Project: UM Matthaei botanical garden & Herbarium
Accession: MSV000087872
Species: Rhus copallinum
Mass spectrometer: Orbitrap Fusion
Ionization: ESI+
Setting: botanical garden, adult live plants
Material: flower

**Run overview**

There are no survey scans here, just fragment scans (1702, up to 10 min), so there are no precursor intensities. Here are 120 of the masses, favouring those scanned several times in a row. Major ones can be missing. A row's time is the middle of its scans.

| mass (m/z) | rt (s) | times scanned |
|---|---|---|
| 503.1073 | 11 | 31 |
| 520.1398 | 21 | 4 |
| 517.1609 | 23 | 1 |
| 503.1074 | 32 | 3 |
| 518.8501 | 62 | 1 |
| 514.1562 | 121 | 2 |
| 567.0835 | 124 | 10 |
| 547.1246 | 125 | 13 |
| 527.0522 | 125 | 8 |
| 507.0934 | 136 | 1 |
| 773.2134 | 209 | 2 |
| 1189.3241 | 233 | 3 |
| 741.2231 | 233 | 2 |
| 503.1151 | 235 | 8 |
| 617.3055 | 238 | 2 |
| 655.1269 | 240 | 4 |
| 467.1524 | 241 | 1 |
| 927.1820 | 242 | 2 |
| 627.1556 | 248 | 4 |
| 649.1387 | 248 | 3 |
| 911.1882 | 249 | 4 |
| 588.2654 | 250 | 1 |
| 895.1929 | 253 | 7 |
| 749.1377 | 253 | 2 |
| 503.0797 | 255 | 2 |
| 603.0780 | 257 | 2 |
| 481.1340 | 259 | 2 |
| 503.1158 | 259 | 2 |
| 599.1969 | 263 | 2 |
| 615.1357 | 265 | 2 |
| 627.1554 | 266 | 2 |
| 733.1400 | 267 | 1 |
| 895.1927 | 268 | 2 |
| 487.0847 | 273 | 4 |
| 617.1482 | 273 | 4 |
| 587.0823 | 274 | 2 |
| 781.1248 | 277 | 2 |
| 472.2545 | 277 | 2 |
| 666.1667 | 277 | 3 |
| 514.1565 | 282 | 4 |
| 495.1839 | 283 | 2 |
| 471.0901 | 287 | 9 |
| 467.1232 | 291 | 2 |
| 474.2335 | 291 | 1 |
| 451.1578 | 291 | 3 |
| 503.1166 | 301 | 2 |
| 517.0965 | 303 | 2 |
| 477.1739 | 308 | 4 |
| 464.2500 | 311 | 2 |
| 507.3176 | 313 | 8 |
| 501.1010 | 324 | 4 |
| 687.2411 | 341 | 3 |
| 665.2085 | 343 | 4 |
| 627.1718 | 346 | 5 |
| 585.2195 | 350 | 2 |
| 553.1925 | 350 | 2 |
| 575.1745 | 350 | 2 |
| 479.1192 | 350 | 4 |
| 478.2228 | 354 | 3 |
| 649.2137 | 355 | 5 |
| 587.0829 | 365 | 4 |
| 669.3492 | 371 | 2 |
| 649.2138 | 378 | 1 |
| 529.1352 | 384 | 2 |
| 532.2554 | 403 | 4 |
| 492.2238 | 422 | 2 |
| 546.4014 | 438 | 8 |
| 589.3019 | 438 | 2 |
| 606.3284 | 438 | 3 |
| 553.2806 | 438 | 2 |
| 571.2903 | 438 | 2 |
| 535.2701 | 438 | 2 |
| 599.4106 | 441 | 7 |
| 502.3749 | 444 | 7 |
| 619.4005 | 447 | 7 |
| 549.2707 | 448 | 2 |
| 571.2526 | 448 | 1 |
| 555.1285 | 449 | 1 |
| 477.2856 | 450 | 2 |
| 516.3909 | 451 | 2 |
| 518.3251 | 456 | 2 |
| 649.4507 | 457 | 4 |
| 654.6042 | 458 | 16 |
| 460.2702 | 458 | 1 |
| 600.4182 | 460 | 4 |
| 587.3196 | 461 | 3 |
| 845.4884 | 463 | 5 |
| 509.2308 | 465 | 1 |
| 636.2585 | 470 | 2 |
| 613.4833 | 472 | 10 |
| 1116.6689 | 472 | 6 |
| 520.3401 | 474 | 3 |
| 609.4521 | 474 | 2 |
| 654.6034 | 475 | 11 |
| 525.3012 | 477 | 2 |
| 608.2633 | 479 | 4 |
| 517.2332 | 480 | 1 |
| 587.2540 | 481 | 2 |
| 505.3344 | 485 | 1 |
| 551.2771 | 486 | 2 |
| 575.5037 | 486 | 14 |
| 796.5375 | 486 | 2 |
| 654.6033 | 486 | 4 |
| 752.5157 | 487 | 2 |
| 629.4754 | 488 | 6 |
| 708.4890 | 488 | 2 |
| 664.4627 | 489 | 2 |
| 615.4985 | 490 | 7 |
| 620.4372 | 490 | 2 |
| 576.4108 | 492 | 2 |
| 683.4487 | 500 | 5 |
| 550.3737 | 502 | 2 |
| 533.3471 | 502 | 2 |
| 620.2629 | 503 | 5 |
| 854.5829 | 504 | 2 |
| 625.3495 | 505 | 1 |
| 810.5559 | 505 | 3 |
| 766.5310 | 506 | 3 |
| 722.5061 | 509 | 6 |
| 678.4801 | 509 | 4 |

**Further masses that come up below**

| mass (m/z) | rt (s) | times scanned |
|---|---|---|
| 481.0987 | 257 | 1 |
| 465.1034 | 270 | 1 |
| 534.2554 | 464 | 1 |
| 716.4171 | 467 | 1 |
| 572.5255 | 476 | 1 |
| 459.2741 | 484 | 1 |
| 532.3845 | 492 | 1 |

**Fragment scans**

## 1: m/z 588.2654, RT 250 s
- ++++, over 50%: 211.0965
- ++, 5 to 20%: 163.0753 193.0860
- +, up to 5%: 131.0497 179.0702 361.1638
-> Tentatively COc1cc(C(O)C(CO)Oc2c(OC)cc(CCCO)cc2OC)ccc1OC1OC(CO)C(O)C(O)C1O or a related isomer (C27H38O13, [M+NH4]+). (p = 0.51). Class: Lignan glycosides.
Assigned peaks: 163.0753 C10H11O2+ | 193.0860 C11H13O3+ | 211.0965 C11H15O4+

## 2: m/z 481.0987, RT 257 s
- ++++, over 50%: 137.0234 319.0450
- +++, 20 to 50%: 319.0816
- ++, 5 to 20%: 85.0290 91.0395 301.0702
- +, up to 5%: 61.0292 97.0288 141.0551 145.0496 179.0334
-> Tentative: Myricetin-3-O-galactoside (C21H20O13, [M+H]+), O=c1c(OC2OC(CO)C(O)C(O)C2O)c(-c2cc(O)c(O)c(O)c2)oc2cc(O)cc(O)c12, or a close isomer. (Phenylpropanoids and polyketides > Flavonoids).
Assigned peaks: 61.0292 C2H5O2+ | 85.0290 C4H5O2+ | 91.0395 C3H7O3+ | 97.0288 C5H5O2+ | 145.0496 C6H9O4+ | 319.0450 C15H11O8+

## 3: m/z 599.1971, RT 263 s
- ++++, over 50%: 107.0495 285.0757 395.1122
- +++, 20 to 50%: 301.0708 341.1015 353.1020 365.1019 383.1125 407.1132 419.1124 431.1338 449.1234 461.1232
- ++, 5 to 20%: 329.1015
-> Likely Phloretin + C-Hex, C-Hex, O=C(CCc1ccc(O)cc1)c1c(O)c(C2OC(CO)C(O)C(O)C2O)c(O)c(C2OC(CO)C(O)C(O)C2O)c1O (C27H34O15, [M+H]+). (p = 0.73). Class: Linear 1,3-diarylpropanoids.
Assigned peaks: 107.0495 C7H7O+ hydroxybenzyl | 285.0757 C16H13O5+ | 301.0708 C16H13O6+ | 329.1015 C18H17O6+ | 341.1015 C19H17O6+ | 419.1124 C24H19O7+ | 431.1338 C22H23O9+ | 449.1234 C25H21O8+
Candidates for C27H34O15 [M+H]+, with the chance of each: 73% Phloretin + C-Hex, C-Hex, O=C(CCc1ccc(O)cc1)c1c(O)c(C2OC(CO)C(O)C(O)C2O)c(O)c(C2OC(CO)C(O)C(O)C2O)c1O | 4% O=C(CCc1cc(C2OC(CO)C(O)C(O)C2O)c(O)c(C2OC(CO)C(O)C(O)C2O)c1)c1c(O)cc(O)cc1O | 23% other

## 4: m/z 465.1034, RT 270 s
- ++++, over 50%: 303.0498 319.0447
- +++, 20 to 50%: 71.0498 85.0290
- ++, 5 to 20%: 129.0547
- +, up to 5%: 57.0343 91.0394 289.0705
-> Tentative: Myricitrin (C21H20O12, [M+H]+), CC1OC(Oc2c(-c3cc(O)c(O)c(O)c3)oc3cc(O)cc(O)c3c2=O)C(O)C(O)C1O, or a close isomer. Class: Phenylpropanoids and polyketides / Flavonoids.
Assigned peaks: 57.0343 C3H5O+ | 71.0498 C4H7O+ | 85.0290 C4H5O2+ | 129.0547 C6H9O3+ | 303.0498 C15H11O7+ | 319.0447 C15H11O8+

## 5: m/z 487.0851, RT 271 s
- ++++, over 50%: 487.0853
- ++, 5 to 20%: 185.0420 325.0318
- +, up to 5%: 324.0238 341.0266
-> Appears at about the same time as scan 4, and the two masses fit one molecule, C21H20O12, as [M+H]+ there and [M+Na]+ here. Going by this scan only: Tentatively Hyperoside, O=c1c(OC2OC(CO)C(O)C(O)C2O)c(-c2ccc(O)c(O)c2)oc2cc(O)cc(O)c12 or a related isomer (C21H20O12, [M+Na]+). (p = 0.65). Class: Flavonoids.
Assigned peaks: 185.0420 C6H10NaO5+ | 324.0238 C15H9NaO7+• | 325.0318 C15H10NaO7+ | 341.0266 C15H10NaO8+ | 487.0853 C21H20NaO12+ precursor

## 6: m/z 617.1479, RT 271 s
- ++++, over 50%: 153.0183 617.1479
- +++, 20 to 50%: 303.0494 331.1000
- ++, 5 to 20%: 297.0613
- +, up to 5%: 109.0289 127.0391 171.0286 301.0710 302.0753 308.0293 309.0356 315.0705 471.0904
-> Tentatively kaempferol-3-O-rutinoside, CC1OC(OCC2OC(Oc3c(-c4ccc(O)cc4)oc4cc(O)cc(O)c4c3=O)C(O)C(O)C2O)C(O)C(O)C1O or a related isomer (C27H30O15, [M+Na]+). (p = 0.64). Class: Flavonoids.
Assigned peaks: 127.0391 C6H7O3+ | 153.0183 C7H5O4+ | 171.0286 C7H7O5+ | 297.0613 C13H13O8+ | 301.0710 C16H13O6+ | 331.1000 C12H20NaO9+ | 471.0904 C21H20NaO11+ | 617.1479 C27H30NaO15+ precursor

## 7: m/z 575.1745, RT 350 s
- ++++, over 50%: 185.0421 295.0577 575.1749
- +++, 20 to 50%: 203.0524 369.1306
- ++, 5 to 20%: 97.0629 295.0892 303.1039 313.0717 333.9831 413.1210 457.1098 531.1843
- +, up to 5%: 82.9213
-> Tentatively benzyl 2-neohesperidosyloxy-6-hydroxybenzoate, CC1OC(OC2C(Oc3cccc(O)c3C(=O)OCc3ccccc3)OC(CO)C(O)C2O)C(O)C(O)C1O or a related isomer (C26H32O13, [M+Na]+). A better scan would help confirm this. (p = 0.65).
Assigned peaks: 97.0629 C4H10NaO+ | 185.0421 C6H10NaO5+ | 203.0524 C6H12NaO6+ | 295.0577 C15H12NaO5+ | 303.1039 C11H20NaO8+ | 313.0717 C17H13O6+ | 369.1306 C19H22NaO6+ | 413.1210 C20H22NaO8+ | 457.1098 C21H22NaO10+ | 531.1843 C25H32NaO11+ loss of CO2 | 575.1749 C26H32NaO13+ precursor

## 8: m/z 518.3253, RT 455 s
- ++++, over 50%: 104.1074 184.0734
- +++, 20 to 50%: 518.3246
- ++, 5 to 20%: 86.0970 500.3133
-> Lipid: LPC 18:3 (C26H48NO7P, [M+H]+).
Assigned peaks: 86.0970 C5H12N+ | 104.1074 C5H14NO+ | 184.0734 C5H15NO4P+ | 500.3133 C26H47NO6P+ loss of H2O | 518.3246 C26H49NO7P+ precursor

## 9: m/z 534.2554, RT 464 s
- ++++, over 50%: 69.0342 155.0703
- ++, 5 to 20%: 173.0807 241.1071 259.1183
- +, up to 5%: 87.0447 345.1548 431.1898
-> [M+NH4]+ of C24H36O12; best candidate, uncertain: CC1CC(=O)OC(C)CC(=O)OC(C)CC(=O)OC(C)CC(=O)OC(C)CC(=O)OC(C)CC(=O)O1. (p = 0.53).
Assigned peaks: 69.0342 C4H5O+ | 87.0447 C4H7O2+ | 155.0703 C8H11O3+ | 173.0807 C8H13O4+ | 241.1071 C12H17O5+ | 259.1183 C12H19O6+ | 345.1548 C16H25O8+ | 431.1898 C20H31O10+
Candidates for C24H36O12 [M+NH4]+, with the chance of each: 53% CC1CC(=O)OC(C)CC(=O)OC(C)CC(=O)OC(C)CC(=O)OC(C)CC(=O)OC(C)CC(=O)O1 | 47% other

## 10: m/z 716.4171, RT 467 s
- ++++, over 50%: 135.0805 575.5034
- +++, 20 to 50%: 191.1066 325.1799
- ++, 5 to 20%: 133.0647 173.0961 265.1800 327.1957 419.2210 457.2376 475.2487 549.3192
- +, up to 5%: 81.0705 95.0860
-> Tentatively CCCCOCC(O)COc1ccc(C(C)(C)c2ccc(OCC(O)COc3ccc(C(C)(C)c4ccc(OCC5CO5)cc4)cc3)cc2)cc1 or a related isomer (C43H54O8, [M+NH4]+). (p = 0.51). Class: Benzene and substituted derivatives.
Assigned peaks: 81.0705 C6H9+ | 95.0860 C7H11+ | 133.0647 C9H9O+ | 135.0805 C9H11O+ | 173.0961 C12H13O+ | 191.1066 C12H15O2+ | 265.1800 C16H25O3+ | 325.1799 C21H25O3+ | 327.1957 C21H27O3+ | 419.2210 C27H31O4+ | 457.2376 C30H33O4+ | 475.2487 C30H35O5+ | 549.3192 C34H45O6+
Candidates for C43H54O8 [M+NH4]+, with the chance of each: 37% CCCCOCC(O)COc1ccc(C(C)(C)c2ccc(OCC(O)COc3ccc(C(C)(C)c4ccc(OCC5CO5)cc4)cc3)cc2)cc1 | 15% CC(C)COCC(O)COc1ccc(C(C)(C)c2ccc(OCC(O)COc3ccc(C(C)(C)c4ccc(OCC5CO5)cc4)cc3)cc2)cc1 | 48% other

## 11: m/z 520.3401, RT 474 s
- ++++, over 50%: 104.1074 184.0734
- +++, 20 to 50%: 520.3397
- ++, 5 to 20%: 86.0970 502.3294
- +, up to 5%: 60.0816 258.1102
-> Level 3: LPC 18:2 | C26H50NO7P | [M+H]+.
Assigned peaks: 86.0970 C5H12N+ | 104.1074 C5H14NO+ | 184.0734 C5H15NO4P+ | 502.3294 C26H49NO6P+ loss of H2O | 520.3397 C26H51NO7P+ precursor

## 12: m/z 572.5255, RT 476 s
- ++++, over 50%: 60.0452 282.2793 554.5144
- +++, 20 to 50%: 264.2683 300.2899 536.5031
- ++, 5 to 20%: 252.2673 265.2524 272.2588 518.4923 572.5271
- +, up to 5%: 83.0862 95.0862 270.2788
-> A weak lead: Cer 34:0;O4, C34H69NO5, [M+H]+. (p = 0.55).
Assigned peaks: 60.0452 C2H6NO+ | 83.0862 C6H11+ | 95.0862 C7H11+ | 264.2683 C18H34N+ | 265.2524 C18H33O+ | 270.2788 C17H36NO+ | 272.2588 C16H34NO2+ | 282.2793 C18H36NO+ | 300.2899 C18H38NO2+ | 518.4923 C34H64NO2+ loss of 3 H2O | 536.5031 C34H66NO3+ loss of 2 H2O | 554.5144 C34H68NO4+ loss of H2O | 572.5271 C34H70NO5+ precursor

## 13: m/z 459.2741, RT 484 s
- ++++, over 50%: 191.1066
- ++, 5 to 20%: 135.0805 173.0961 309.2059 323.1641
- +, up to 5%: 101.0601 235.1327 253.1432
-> Likely CCCCOCCOCC(O)COc1ccc(C(C)(C)c2ccc(OCC3CO3)cc2)cc1 (C27H38O6, [M+H]+). (p = 0.71). Class: Benzene and substituted derivatives.
Assigned peaks: 135.0805 C9H11O+ | 173.0961 C12H13O+ | 191.1066 C12H15O2+ from *C(C)(C)c1ccc(OCC2CO2)cc1 | 309.2059 C18H29O4+ from *C(C)(C)c1ccc(OCC(O)COCCOCCCC)cc1
Candidates for C27H38O6 [M+H]+, with the chance of each: 71% CCCCOCCOCC(O)COc1ccc(C(C)(C)c2ccc(OCC3CO3)cc2)cc1 | 29% other

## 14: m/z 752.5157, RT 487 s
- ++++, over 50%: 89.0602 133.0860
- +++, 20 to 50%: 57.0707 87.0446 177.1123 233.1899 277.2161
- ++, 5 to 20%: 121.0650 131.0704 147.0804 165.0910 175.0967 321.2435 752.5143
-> Likely CC(C)(C)CC(C)(C)c1ccc(OCCOCCOCCOCCOCCOCCOCCOCCOCCOCCOCCOCCO)cc1 (C38H70O13, [M+NH4]+). (p = 0.74). Class: Benzene and substituted derivatives.
Assigned peaks: 57.0707 C4H9+ from *C(C)(C)C | 87.0446 C4H7O2+ | 89.0602 C4H9O2+ from *CCOCCO | 121.0650 C8H9O+ | 131.0704 C6H11O3+ | 133.0860 C6H13O3+ from *CCOCCOCCO | 147.0804 C10H11O+ | 165.0910 C10H13O2+ | 175.0967 C8H15O4+ | 177.1123 C8H17O4+ from *CCOCCOCCOCCO | 233.1899 C16H25O+ from *CCOc1ccc(C(C)(C)CC(C)(C)C)cc1 | 277.2161 C18H29O2+ from *CCOCCOc1ccc(C(C)(C)CC(C)(C)C)cc1 | 321.2435 C20H33O3+ from *CCOCCOCCOc1ccc(C(C)(C)CC(C)(C)C)cc1 | 752.5143 C38H74NO13+ precursor
Candidates for C38H70O13 [M+NH4]+, with the chance of each: 74% CC(C)(C)CC(C)(C)c1ccc(OCCOCCOCCOCCOCCOCCOCCOCCOCCOCCOCCOCCO)cc1 | 4% CCCCCCCCc1ccc(OCCOCCOCCOCCOCCOCCOCCOCCOCCOCCOCCOCCO)cc1 | 22% other

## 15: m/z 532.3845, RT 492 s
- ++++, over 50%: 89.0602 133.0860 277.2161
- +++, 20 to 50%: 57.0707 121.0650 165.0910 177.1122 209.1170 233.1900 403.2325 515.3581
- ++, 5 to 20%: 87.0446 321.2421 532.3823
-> Likely CC(C)(C)CC(C)(C)c1ccc(OCCOCCOCCOCCOCCOCCOCCO)cc1 (C28H50O8, [M+NH4]+). (p = 0.79). Class: Benzene and substituted derivatives.
Assigned peaks: 57.0707 C4H9+ from *C(C)(C)C | 87.0446 C4H7O2+ | 121.0650 C8H9O+ | 165.0910 C10H13O2+ | 209.1170 C12H17O3+ | 233.1900 C16H25O+ from *CCOc1ccc(C(C)(C)CC(C)(C)C)cc1 | 277.2161 C18H29O2+ from *CCOCCOc1ccc(C(C)(C)CC(C)(C)C)cc1 | 403.2325 C20H35O8+ from *c1ccc(OCCOCCOCCOCCOCCOCCOCCO)cc1 | 515.3581 C28H51O8+ loss of NH3 | 532.3823 C28H54NO8+ precursor
Candidates for C28H50O8 [M+NH4]+, with the chance of each: 79% CC(C)(C)CC(C)(C)c1ccc(OCCOCCOCCOCCOCCOCCOCCO)cc1 | 21% other

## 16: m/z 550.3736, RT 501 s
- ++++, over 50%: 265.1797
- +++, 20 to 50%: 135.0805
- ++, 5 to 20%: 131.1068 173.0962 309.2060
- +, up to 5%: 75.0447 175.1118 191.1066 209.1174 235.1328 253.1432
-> [M+NH4]+ of C31H48O7; best candidate, uncertain: CCCCOCCOCC(O)COc1ccc(C(C)(C)c2ccc(OCC(O)COCCCC)cc2)cc1. (p = 0.65). Class: Benzene and substituted derivatives.
Assigned peaks: 131.1068 C7H15O2+ | 135.0805 C9H11O+ | 173.0962 C12H13O+ | 253.1432 C14H21O4+ | 265.1797 C16H25O3+ | 309.2060 C18H29O4+
Candidates for C31H48O7 [M+NH4]+, with the chance of each: 65% CCCCOCCOCC(O)COc1ccc(C(C)(C)c2ccc(OCC(O)COCCCC)cc2)cc1 | 3% CC(C)COCCOCC(O)COc1ccc(C(C)(C)c2ccc(OCC(O)COCC(C)C)cc2)cc1 (in silico) | 32% other

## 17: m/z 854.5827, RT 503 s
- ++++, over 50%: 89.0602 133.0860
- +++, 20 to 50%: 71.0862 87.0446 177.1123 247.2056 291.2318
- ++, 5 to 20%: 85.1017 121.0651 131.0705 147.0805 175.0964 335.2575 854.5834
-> Tentatively CCCCCCCCCc1ccc(OCCOCCOCCOCCOCCOCCOCCOCCOCCOCCOCCOCCOCCOCCO)cc1 or a related isomer (C43H80O15, [M+NH4]+). (p = 0.52). Class: Phenol ethers.
Assigned peaks: 71.0862 C5H11+ | 85.1017 C6H13+ | 87.0446 C4H7O2+ | 89.0602 C4H9O2+ | 121.0651 C8H9O+ | 131.0705 C6H11O3+ | 133.0860 C6H13O3+ | 147.0805 C10H11O+ | 175.0964 C8H15O4+ | 177.1123 C8H17O4+ | 247.2056 C17H27O+ | 291.2318 C19H31O2+ | 335.2575 C21H35O3+ | 854.5834 C43H84NO15+ precursor
Candidates for C43H80O15 [M+NH4]+, with the chance of each: 33% CCCCCCCCCc1ccc(OCCOCCOCCOCCOCCOCCOCCOCCOCCOCCOCCOCCOCCOCCO)cc1 | 6% CCC(C)CCC(CC)c1ccc(OCCOCCOCCOCCOCCOCCOCCOCCOCCOCCOCCOCCOCCOCCO)cc1 | 4% CCCCCCC(C)(C)c1ccc(OCCOCCOCCOCCOCCOCCOCCOCCOCCOCCOCCOCCOCCOCCO)cc1 | 57% other

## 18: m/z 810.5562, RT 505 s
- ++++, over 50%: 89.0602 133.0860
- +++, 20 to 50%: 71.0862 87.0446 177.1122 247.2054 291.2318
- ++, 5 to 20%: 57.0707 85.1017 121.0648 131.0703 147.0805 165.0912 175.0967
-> Tentatively CCCCCCCCCc1ccc(OCCOCCOCCOCCOCCOCCOCCOCCOCCOCCOCCOCCOCCO)cc1 or a related isomer (C41H76O14, [M+NH4]+). (p = 0.52).
Assigned peaks: 57.0707 C4H9+ | 71.0862 C5H11+ | 85.1017 C6H13+ | 87.0446 C4H7O2+ | 89.0602 C4H9O2+ | 121.0648 C8H9O+ | 131.0703 C6H11O3+ | 133.0860 C6H13O3+ | 147.0805 C10H11O+ | 165.0912 C10H13O2+ | 175.0967 C8H15O4+ | 177.1122 C8H17O4+ | 247.2054 C17H27O+ | 291.2318 C19H31O2+
Candidates for C41H76O14 [M+NH4]+, with the chance of each: 23% CCCCCCCCCc1ccc(OCCOCCOCCOCCOCCOCCOCCOCCOCCOCCOCCOCCOCCO)cc1 | 5% CCCCCCC(C)(C)c1ccc(OCCOCCOCCOCCOCCOCCOCCOCCOCCOCCOCCOCCOCCO)cc1 | 5% CCC(C)CCC(CC)c1ccc(OCCOCCOCCOCCOCCOCCOCCOCCOCCOCCOCCOCCOCCO)cc1 | 3% CCCCCC(C)(CC)c1ccc(OCCOCCOCCOCCOCCOCCOCCOCCOCCOCCOCCOCCOCCO)cc1 | 64% other

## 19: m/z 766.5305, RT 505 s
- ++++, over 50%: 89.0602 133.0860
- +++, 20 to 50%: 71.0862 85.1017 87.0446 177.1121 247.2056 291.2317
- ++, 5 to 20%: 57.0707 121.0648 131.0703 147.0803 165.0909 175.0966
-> Tentatively CCCCCCCCCc1ccc(OCCOCCOCCOCCOCCOCCOCCOCCOCCOCCOCCOCCO)cc1 or a related isomer (C39H72O13, [M+NH4]+). (p = 0.52).
Assigned peaks: 57.0707 C4H9+ | 71.0862 C5H11+ | 85.1017 C6H13+ | 87.0446 C4H7O2+ | 89.0602 C4H9O2+ | 121.0648 C8H9O+ | 131.0703 C6H11O3+ | 133.0860 C6H13O3+ | 147.0803 C10H11O+ | 165.0909 C10H13O2+ | 175.0966 C8H15O4+ | 177.1121 C8H17O4+ | 247.2056 C17H27O+ | 291.2317 C19H31O2+
Candidates for C39H72O13 [M+NH4]+, with the chance of each: 33% CCCCCCCCCc1ccc(OCCOCCOCCOCCOCCOCCOCCOCCOCCOCCOCCOCCO)cc1 | 4% CCCCCCC(C)(C)c1ccc(OCCOCCOCCOCCOCCOCCOCCOCCOCCOCCOCCOCCO)cc1 | 63% other

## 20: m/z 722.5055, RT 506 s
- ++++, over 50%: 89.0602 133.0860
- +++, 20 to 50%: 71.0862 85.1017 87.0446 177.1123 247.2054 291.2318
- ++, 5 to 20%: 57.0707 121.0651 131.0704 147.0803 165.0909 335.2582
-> Tentatively CCCCCCCCCc1ccc(OCCOCCOCCOCCOCCOCCOCCOCCOCCOCCOCCO)cc1 or a related isomer (C37H68O12, [M+NH4]+). (p = 0.52). Class: Phenol ethers.
Assigned peaks: 57.0707 C4H9+ | 71.0862 C5H11+ | 85.1017 C6H13+ | 87.0446 C4H7O2+ | 89.0602 C4H9O2+ | 121.0651 C8H9O+ | 131.0704 C6H11O3+ | 133.0860 C6H13O3+ | 147.0803 C10H11O+ | 165.0909 C10H13O2+ | 177.1123 C8H17O4+ | 247.2054 C17H27O+ | 291.2318 C19H31O2+ | 335.2582 C21H35O3+
Candidates for C37H68O12 [M+NH4]+, with the chance of each: 37% CCCCCCCCCc1ccc(OCCOCCOCCOCCOCCOCCOCCOCCOCCOCCOCCO)cc1 | 11% CCCCCCC(C)(C)c1ccc(OCCOCCOCCOCCOCCOCCOCCOCCOCCOCCOCCO)cc1 | 6% CCC(C)CCC(CC)c1ccc(OCCOCCOCCOCCOCCOCCOCCOCCOCCOCCOCCO)cc1 | 46% other

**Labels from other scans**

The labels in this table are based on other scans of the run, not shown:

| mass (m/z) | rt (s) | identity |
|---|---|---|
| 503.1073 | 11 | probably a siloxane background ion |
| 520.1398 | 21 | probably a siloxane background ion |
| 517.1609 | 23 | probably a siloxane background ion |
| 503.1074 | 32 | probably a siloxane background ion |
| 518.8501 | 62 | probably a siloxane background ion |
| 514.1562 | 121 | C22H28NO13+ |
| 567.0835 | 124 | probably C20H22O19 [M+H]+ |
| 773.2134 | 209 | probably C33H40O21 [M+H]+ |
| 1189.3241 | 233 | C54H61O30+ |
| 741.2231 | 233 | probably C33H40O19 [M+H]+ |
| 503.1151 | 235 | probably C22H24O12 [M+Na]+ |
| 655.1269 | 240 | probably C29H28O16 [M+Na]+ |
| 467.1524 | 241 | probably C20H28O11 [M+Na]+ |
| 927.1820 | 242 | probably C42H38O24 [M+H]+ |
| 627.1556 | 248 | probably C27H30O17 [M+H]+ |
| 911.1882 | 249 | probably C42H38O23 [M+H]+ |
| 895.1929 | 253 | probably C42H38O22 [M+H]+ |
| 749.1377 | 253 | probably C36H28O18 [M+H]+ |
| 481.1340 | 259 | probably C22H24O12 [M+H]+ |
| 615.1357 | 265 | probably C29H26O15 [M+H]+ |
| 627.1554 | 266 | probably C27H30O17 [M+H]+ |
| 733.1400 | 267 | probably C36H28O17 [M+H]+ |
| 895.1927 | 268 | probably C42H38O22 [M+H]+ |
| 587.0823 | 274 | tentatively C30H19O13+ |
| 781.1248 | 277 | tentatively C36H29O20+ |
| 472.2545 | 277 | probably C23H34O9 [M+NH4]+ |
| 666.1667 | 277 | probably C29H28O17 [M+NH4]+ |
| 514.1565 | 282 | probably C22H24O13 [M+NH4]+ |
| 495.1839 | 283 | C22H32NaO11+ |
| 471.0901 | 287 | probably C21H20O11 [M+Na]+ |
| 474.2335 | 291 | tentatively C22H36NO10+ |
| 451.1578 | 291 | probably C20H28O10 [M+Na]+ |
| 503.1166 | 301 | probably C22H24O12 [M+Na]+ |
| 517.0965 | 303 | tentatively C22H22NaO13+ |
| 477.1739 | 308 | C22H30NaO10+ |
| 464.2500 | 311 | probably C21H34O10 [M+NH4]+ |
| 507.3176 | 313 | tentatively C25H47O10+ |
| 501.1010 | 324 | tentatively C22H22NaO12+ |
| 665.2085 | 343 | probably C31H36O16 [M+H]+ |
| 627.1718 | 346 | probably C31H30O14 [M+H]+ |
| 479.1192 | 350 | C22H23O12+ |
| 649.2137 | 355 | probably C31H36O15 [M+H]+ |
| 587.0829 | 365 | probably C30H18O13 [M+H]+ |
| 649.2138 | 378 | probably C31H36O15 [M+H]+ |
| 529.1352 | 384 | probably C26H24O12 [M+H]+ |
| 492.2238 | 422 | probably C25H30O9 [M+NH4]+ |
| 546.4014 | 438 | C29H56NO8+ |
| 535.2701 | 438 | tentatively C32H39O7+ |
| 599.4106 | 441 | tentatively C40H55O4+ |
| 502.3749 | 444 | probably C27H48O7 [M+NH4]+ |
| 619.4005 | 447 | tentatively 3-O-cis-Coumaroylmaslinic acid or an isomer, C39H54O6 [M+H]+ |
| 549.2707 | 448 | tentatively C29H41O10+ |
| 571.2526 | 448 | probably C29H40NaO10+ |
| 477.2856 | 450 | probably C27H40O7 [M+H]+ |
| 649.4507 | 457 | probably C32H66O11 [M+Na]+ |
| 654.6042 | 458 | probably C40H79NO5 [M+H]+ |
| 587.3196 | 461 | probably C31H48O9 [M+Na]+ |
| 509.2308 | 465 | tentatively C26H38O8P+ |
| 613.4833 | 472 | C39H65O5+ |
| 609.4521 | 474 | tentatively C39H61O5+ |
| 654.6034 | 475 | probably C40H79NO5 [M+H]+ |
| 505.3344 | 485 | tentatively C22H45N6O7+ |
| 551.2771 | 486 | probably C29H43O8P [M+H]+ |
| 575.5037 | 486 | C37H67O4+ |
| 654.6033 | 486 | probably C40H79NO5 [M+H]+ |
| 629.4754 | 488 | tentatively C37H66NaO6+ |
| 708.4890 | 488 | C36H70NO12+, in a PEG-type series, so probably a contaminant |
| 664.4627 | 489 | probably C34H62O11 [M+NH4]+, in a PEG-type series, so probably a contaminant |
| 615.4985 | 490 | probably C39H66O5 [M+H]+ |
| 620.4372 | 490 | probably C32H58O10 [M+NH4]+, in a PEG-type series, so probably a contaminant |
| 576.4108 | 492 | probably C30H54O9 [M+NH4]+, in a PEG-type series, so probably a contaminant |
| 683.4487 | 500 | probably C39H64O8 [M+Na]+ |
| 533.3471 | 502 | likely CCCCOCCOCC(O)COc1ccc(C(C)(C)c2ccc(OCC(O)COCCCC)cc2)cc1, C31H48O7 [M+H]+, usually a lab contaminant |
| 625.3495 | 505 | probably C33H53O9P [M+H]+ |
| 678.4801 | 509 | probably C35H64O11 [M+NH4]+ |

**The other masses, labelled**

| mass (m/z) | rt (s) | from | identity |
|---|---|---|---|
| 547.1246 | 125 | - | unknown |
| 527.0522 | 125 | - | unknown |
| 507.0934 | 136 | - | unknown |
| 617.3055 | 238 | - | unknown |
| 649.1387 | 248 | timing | probably [M+Na]+ of the molecule that gives 627.1556 (C27H30O17) |
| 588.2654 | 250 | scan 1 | tentatively COc1cc(C(O)C(CO)Oc2c(OC)cc(CCCO)cc2OC)ccc1OC1OC(CO)C(O)C(O)C1O or an isomer, C27H38O13 [M+NH4]+ |
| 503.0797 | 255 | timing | probably [M+Na]+ of the molecule that gives 481.0987 (tentatively Myricetin-3-O-galactoside or an isomer) |
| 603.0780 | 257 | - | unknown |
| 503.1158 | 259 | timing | probably [M+Na]+ of the molecule that gives 481.1340 (C22H24O12) |
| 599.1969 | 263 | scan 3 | likely Phloretin + C-Hex, C-Hex, C27H34O15 [M+H]+ |
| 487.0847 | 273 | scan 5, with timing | tentatively Hyperoside or an isomer, C21H20O12 [M+Na]+, though it may just be [M+Na]+ of the molecule that gives 465.1034 (tentatively Myricitrin or an isomer) |
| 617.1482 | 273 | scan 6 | tentatively kaempferol-3-O-rutinoside or an isomer, C27H30O15 [M+Na]+ |
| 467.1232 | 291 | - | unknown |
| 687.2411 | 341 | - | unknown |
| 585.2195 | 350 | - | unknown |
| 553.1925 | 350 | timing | probably [M+H]+ of the molecule that gives 575.1745 (C26H32O13) |
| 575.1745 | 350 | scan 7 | tentatively benzyl 2-neohesperidosyloxy-6-hydroxybenzoate or an isomer, C26H32O13 [M+Na]+ |
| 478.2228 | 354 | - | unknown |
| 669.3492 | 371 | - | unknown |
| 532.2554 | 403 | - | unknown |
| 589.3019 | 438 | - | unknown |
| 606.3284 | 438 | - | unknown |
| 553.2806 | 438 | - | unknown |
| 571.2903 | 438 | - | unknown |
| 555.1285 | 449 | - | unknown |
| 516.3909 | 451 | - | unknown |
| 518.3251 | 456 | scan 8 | LPC 18:3, C26H48NO7P [M+H]+ |
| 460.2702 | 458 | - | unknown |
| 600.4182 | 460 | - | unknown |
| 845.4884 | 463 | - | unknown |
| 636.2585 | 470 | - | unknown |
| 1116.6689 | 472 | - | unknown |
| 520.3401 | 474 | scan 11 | LPC 18:2, C26H50NO7P [M+H]+ |
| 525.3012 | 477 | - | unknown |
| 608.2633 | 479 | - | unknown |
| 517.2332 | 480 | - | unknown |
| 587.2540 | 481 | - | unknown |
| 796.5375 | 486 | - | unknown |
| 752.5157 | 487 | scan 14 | likely CC(C)(C)CC(C)(C)c1ccc(OCCOCCOCCOCCOCCOCCOCCOCCOCCOCCOCCOCCO)cc1, C38H70O13 [M+NH4]+, usually a lab contaminant |
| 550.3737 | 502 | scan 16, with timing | probably [M+NH4]+ of the molecule that gives 533.3471 (C31H48O7), usually a lab contaminant |
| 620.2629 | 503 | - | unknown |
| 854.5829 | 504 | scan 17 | tentatively CCCCCCCCCc1ccc(OCCOCCOCCOCCOCCOCCOCCOCCOCCOCCOCCOCCOCCOCCO)cc1 or an isomer, C43H80O15 [M+NH4]+, usually a lab contaminant |
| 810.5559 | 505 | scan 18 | tentatively CCCCCCCCCc1ccc(OCCOCCOCCOCCOCCOCCOCCOCCOCCOCCOCCOCCOCCO)cc1 or an isomer, C41H76O14 [M+NH4]+, usually a lab contaminant |
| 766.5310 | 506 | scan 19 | tentatively CCCCCCCCCc1ccc(OCCOCCOCCOCCOCCOCCOCCOCCOCCOCCOCCOCCO)cc1 or an isomer, C39H72O13 [M+NH4]+, usually a lab contaminant |
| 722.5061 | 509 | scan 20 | tentatively CCCCCCCCCc1ccc(OCCOCCOCCOCCOCCOCCOCCOCCOCCOCCOCCO)cc1 or an isomer, C37H68O12 [M+NH4]+, usually a lab contaminant |
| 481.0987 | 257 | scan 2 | tentatively Myricetin-3-O-galactoside or an isomer, C21H20O13 [M+H]+ |
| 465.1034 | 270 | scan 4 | tentatively Myricitrin or an isomer, C21H20O12 [M+H]+ |
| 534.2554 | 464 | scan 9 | tentatively CC1CC(=O)OC(C)CC(=O)OC(C)CC(=O)OC(C)CC(=O)OC(C)CC(=O)OC(C)CC(=O)O1, C24H36O12 [M+NH4]+, usually a lab contaminant |
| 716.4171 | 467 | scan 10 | tentatively CCCCOCC(O)COc1ccc(C(C)(C)c2ccc(OCC(O)COc3ccc(C(C)(C)c4ccc(OCC5CO5)cc4)cc3)cc2)cc1 or an isomer, C43H54O8 [M+NH4]+ |
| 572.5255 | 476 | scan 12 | tentatively Cer 34:0;O4, C34H69NO5 [M+H]+ |
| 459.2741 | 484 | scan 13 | likely CCCCOCCOCC(O)COc1ccc(C(C)(C)c2ccc(OCC3CO3)cc2)cc1, C27H38O6 [M+H]+, usually a lab contaminant |
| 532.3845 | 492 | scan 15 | likely CC(C)(C)CC(C)(C)c1ccc(OCCOCCOCCOCCOCCOCCOCCO)cc1, C28H50O8 [M+NH4]+, usually a lab contaminant |

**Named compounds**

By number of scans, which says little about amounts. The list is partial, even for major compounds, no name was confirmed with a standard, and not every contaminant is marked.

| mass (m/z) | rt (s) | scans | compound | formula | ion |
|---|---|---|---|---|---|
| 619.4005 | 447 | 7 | tentatively 3-O-cis-Coumaroylmaslinic acid or an isomer | C39H54O6 | [M+H]+ |
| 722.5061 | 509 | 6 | tentatively CCCCCCCCCc1ccc(OCCOCCOCCOCCOCCOCCOCCOCCOCCOCCOCCO)cc1 or an isomer, usually a lab contaminant | C37H68O12 | [M+NH4]+ |
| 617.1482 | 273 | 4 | tentatively kaempferol-3-O-rutinoside or an isomer | C27H30O15 | [M+Na]+ |
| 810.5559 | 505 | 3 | tentatively CCCCCCCCCc1ccc(OCCOCCOCCOCCOCCOCCOCCOCCOCCOCCOCCOCCOCCO)cc1 or an isomer, usually a lab contaminant | C41H76O14 | [M+NH4]+ |
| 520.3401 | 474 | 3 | LPC 18:2 | C26H50NO7P | [M+H]+ |
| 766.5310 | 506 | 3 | tentatively CCCCCCCCCc1ccc(OCCOCCOCCOCCOCCOCCOCCOCCOCCOCCOCCOCCO)cc1 or an isomer, usually a lab contaminant | C39H72O13 | [M+NH4]+ |
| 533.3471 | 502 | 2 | likely CCCCOCCOCC(O)COc1ccc(C(C)(C)c2ccc(OCC(O)COCCCC)cc2)cc1, usually a lab contaminant | C31H48O7 | [M+H]+ |
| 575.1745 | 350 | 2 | tentatively benzyl 2-neohesperidosyloxy-6-hydroxybenzoate or an isomer | C26H32O13 | [M+Na]+ |
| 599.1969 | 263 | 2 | likely Phloretin + C-Hex, C-Hex | C27H34O15 | [M+H]+ |
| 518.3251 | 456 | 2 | LPC 18:3 | C26H48NO7P | [M+H]+ |
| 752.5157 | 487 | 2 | likely CC(C)(C)CC(C)(C)c1ccc(OCCOCCOCCOCCOCCOCCOCCOCCOCCOCCOCCOCCO)cc1, usually a lab contaminant | C38H70O13 | [M+NH4]+ |
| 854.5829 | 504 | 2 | tentatively CCCCCCCCCc1ccc(OCCOCCOCCOCCOCCOCCOCCOCCOCCOCCOCCOCCOCCOCCO)cc1 or an isomer, usually a lab contaminant | C43H80O15 | [M+NH4]+ |
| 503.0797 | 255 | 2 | tentatively Myricetin-3-O-galactoside or an isomer | C21H20O13 | probably [M+Na]+ |
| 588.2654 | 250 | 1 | tentatively COc1cc(C(O)C(CO)Oc2c(OC)cc(CCCO)cc2OC)ccc1OC1OC(CO)C(O)C(O)C1O or an isomer | C27H38O13 | [M+NH4]+ |
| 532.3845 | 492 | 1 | likely CC(C)(C)CC(C)(C)c1ccc(OCCOCCOCCOCCOCCOCCOCCO)cc1, usually a lab contaminant | C28H50O8 | [M+NH4]+ |
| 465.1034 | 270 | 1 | tentatively Myricitrin or an isomer | C21H20O12 | [M+H]+ |
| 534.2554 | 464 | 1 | tentatively CC1CC(=O)OC(C)CC(=O)OC(C)CC(=O)OC(C)CC(=O)OC(C)CC(=O)OC(C)CC(=O)O1, usually a lab contaminant | C24H36O12 | [M+NH4]+ |
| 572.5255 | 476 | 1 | tentatively Cer 34:0;O4 | C34H69NO5 | [M+H]+ |
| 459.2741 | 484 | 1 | likely CCCCOCCOCC(O)COc1ccc(C(C)(C)c2ccc(OCC3CO3)cc2)cc1, usually a lab contaminant | C27H38O6 | [M+H]+ |
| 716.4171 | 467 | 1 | tentatively CCCCOCC(O)COc1ccc(C(C)(C)c2ccc(OCC(O)COc3ccc(C(C)(C)c4ccc(OCC5CO5)cc4)cc3)cc2)cc1 or an isomer | C43H54O8 | [M+NH4]+ |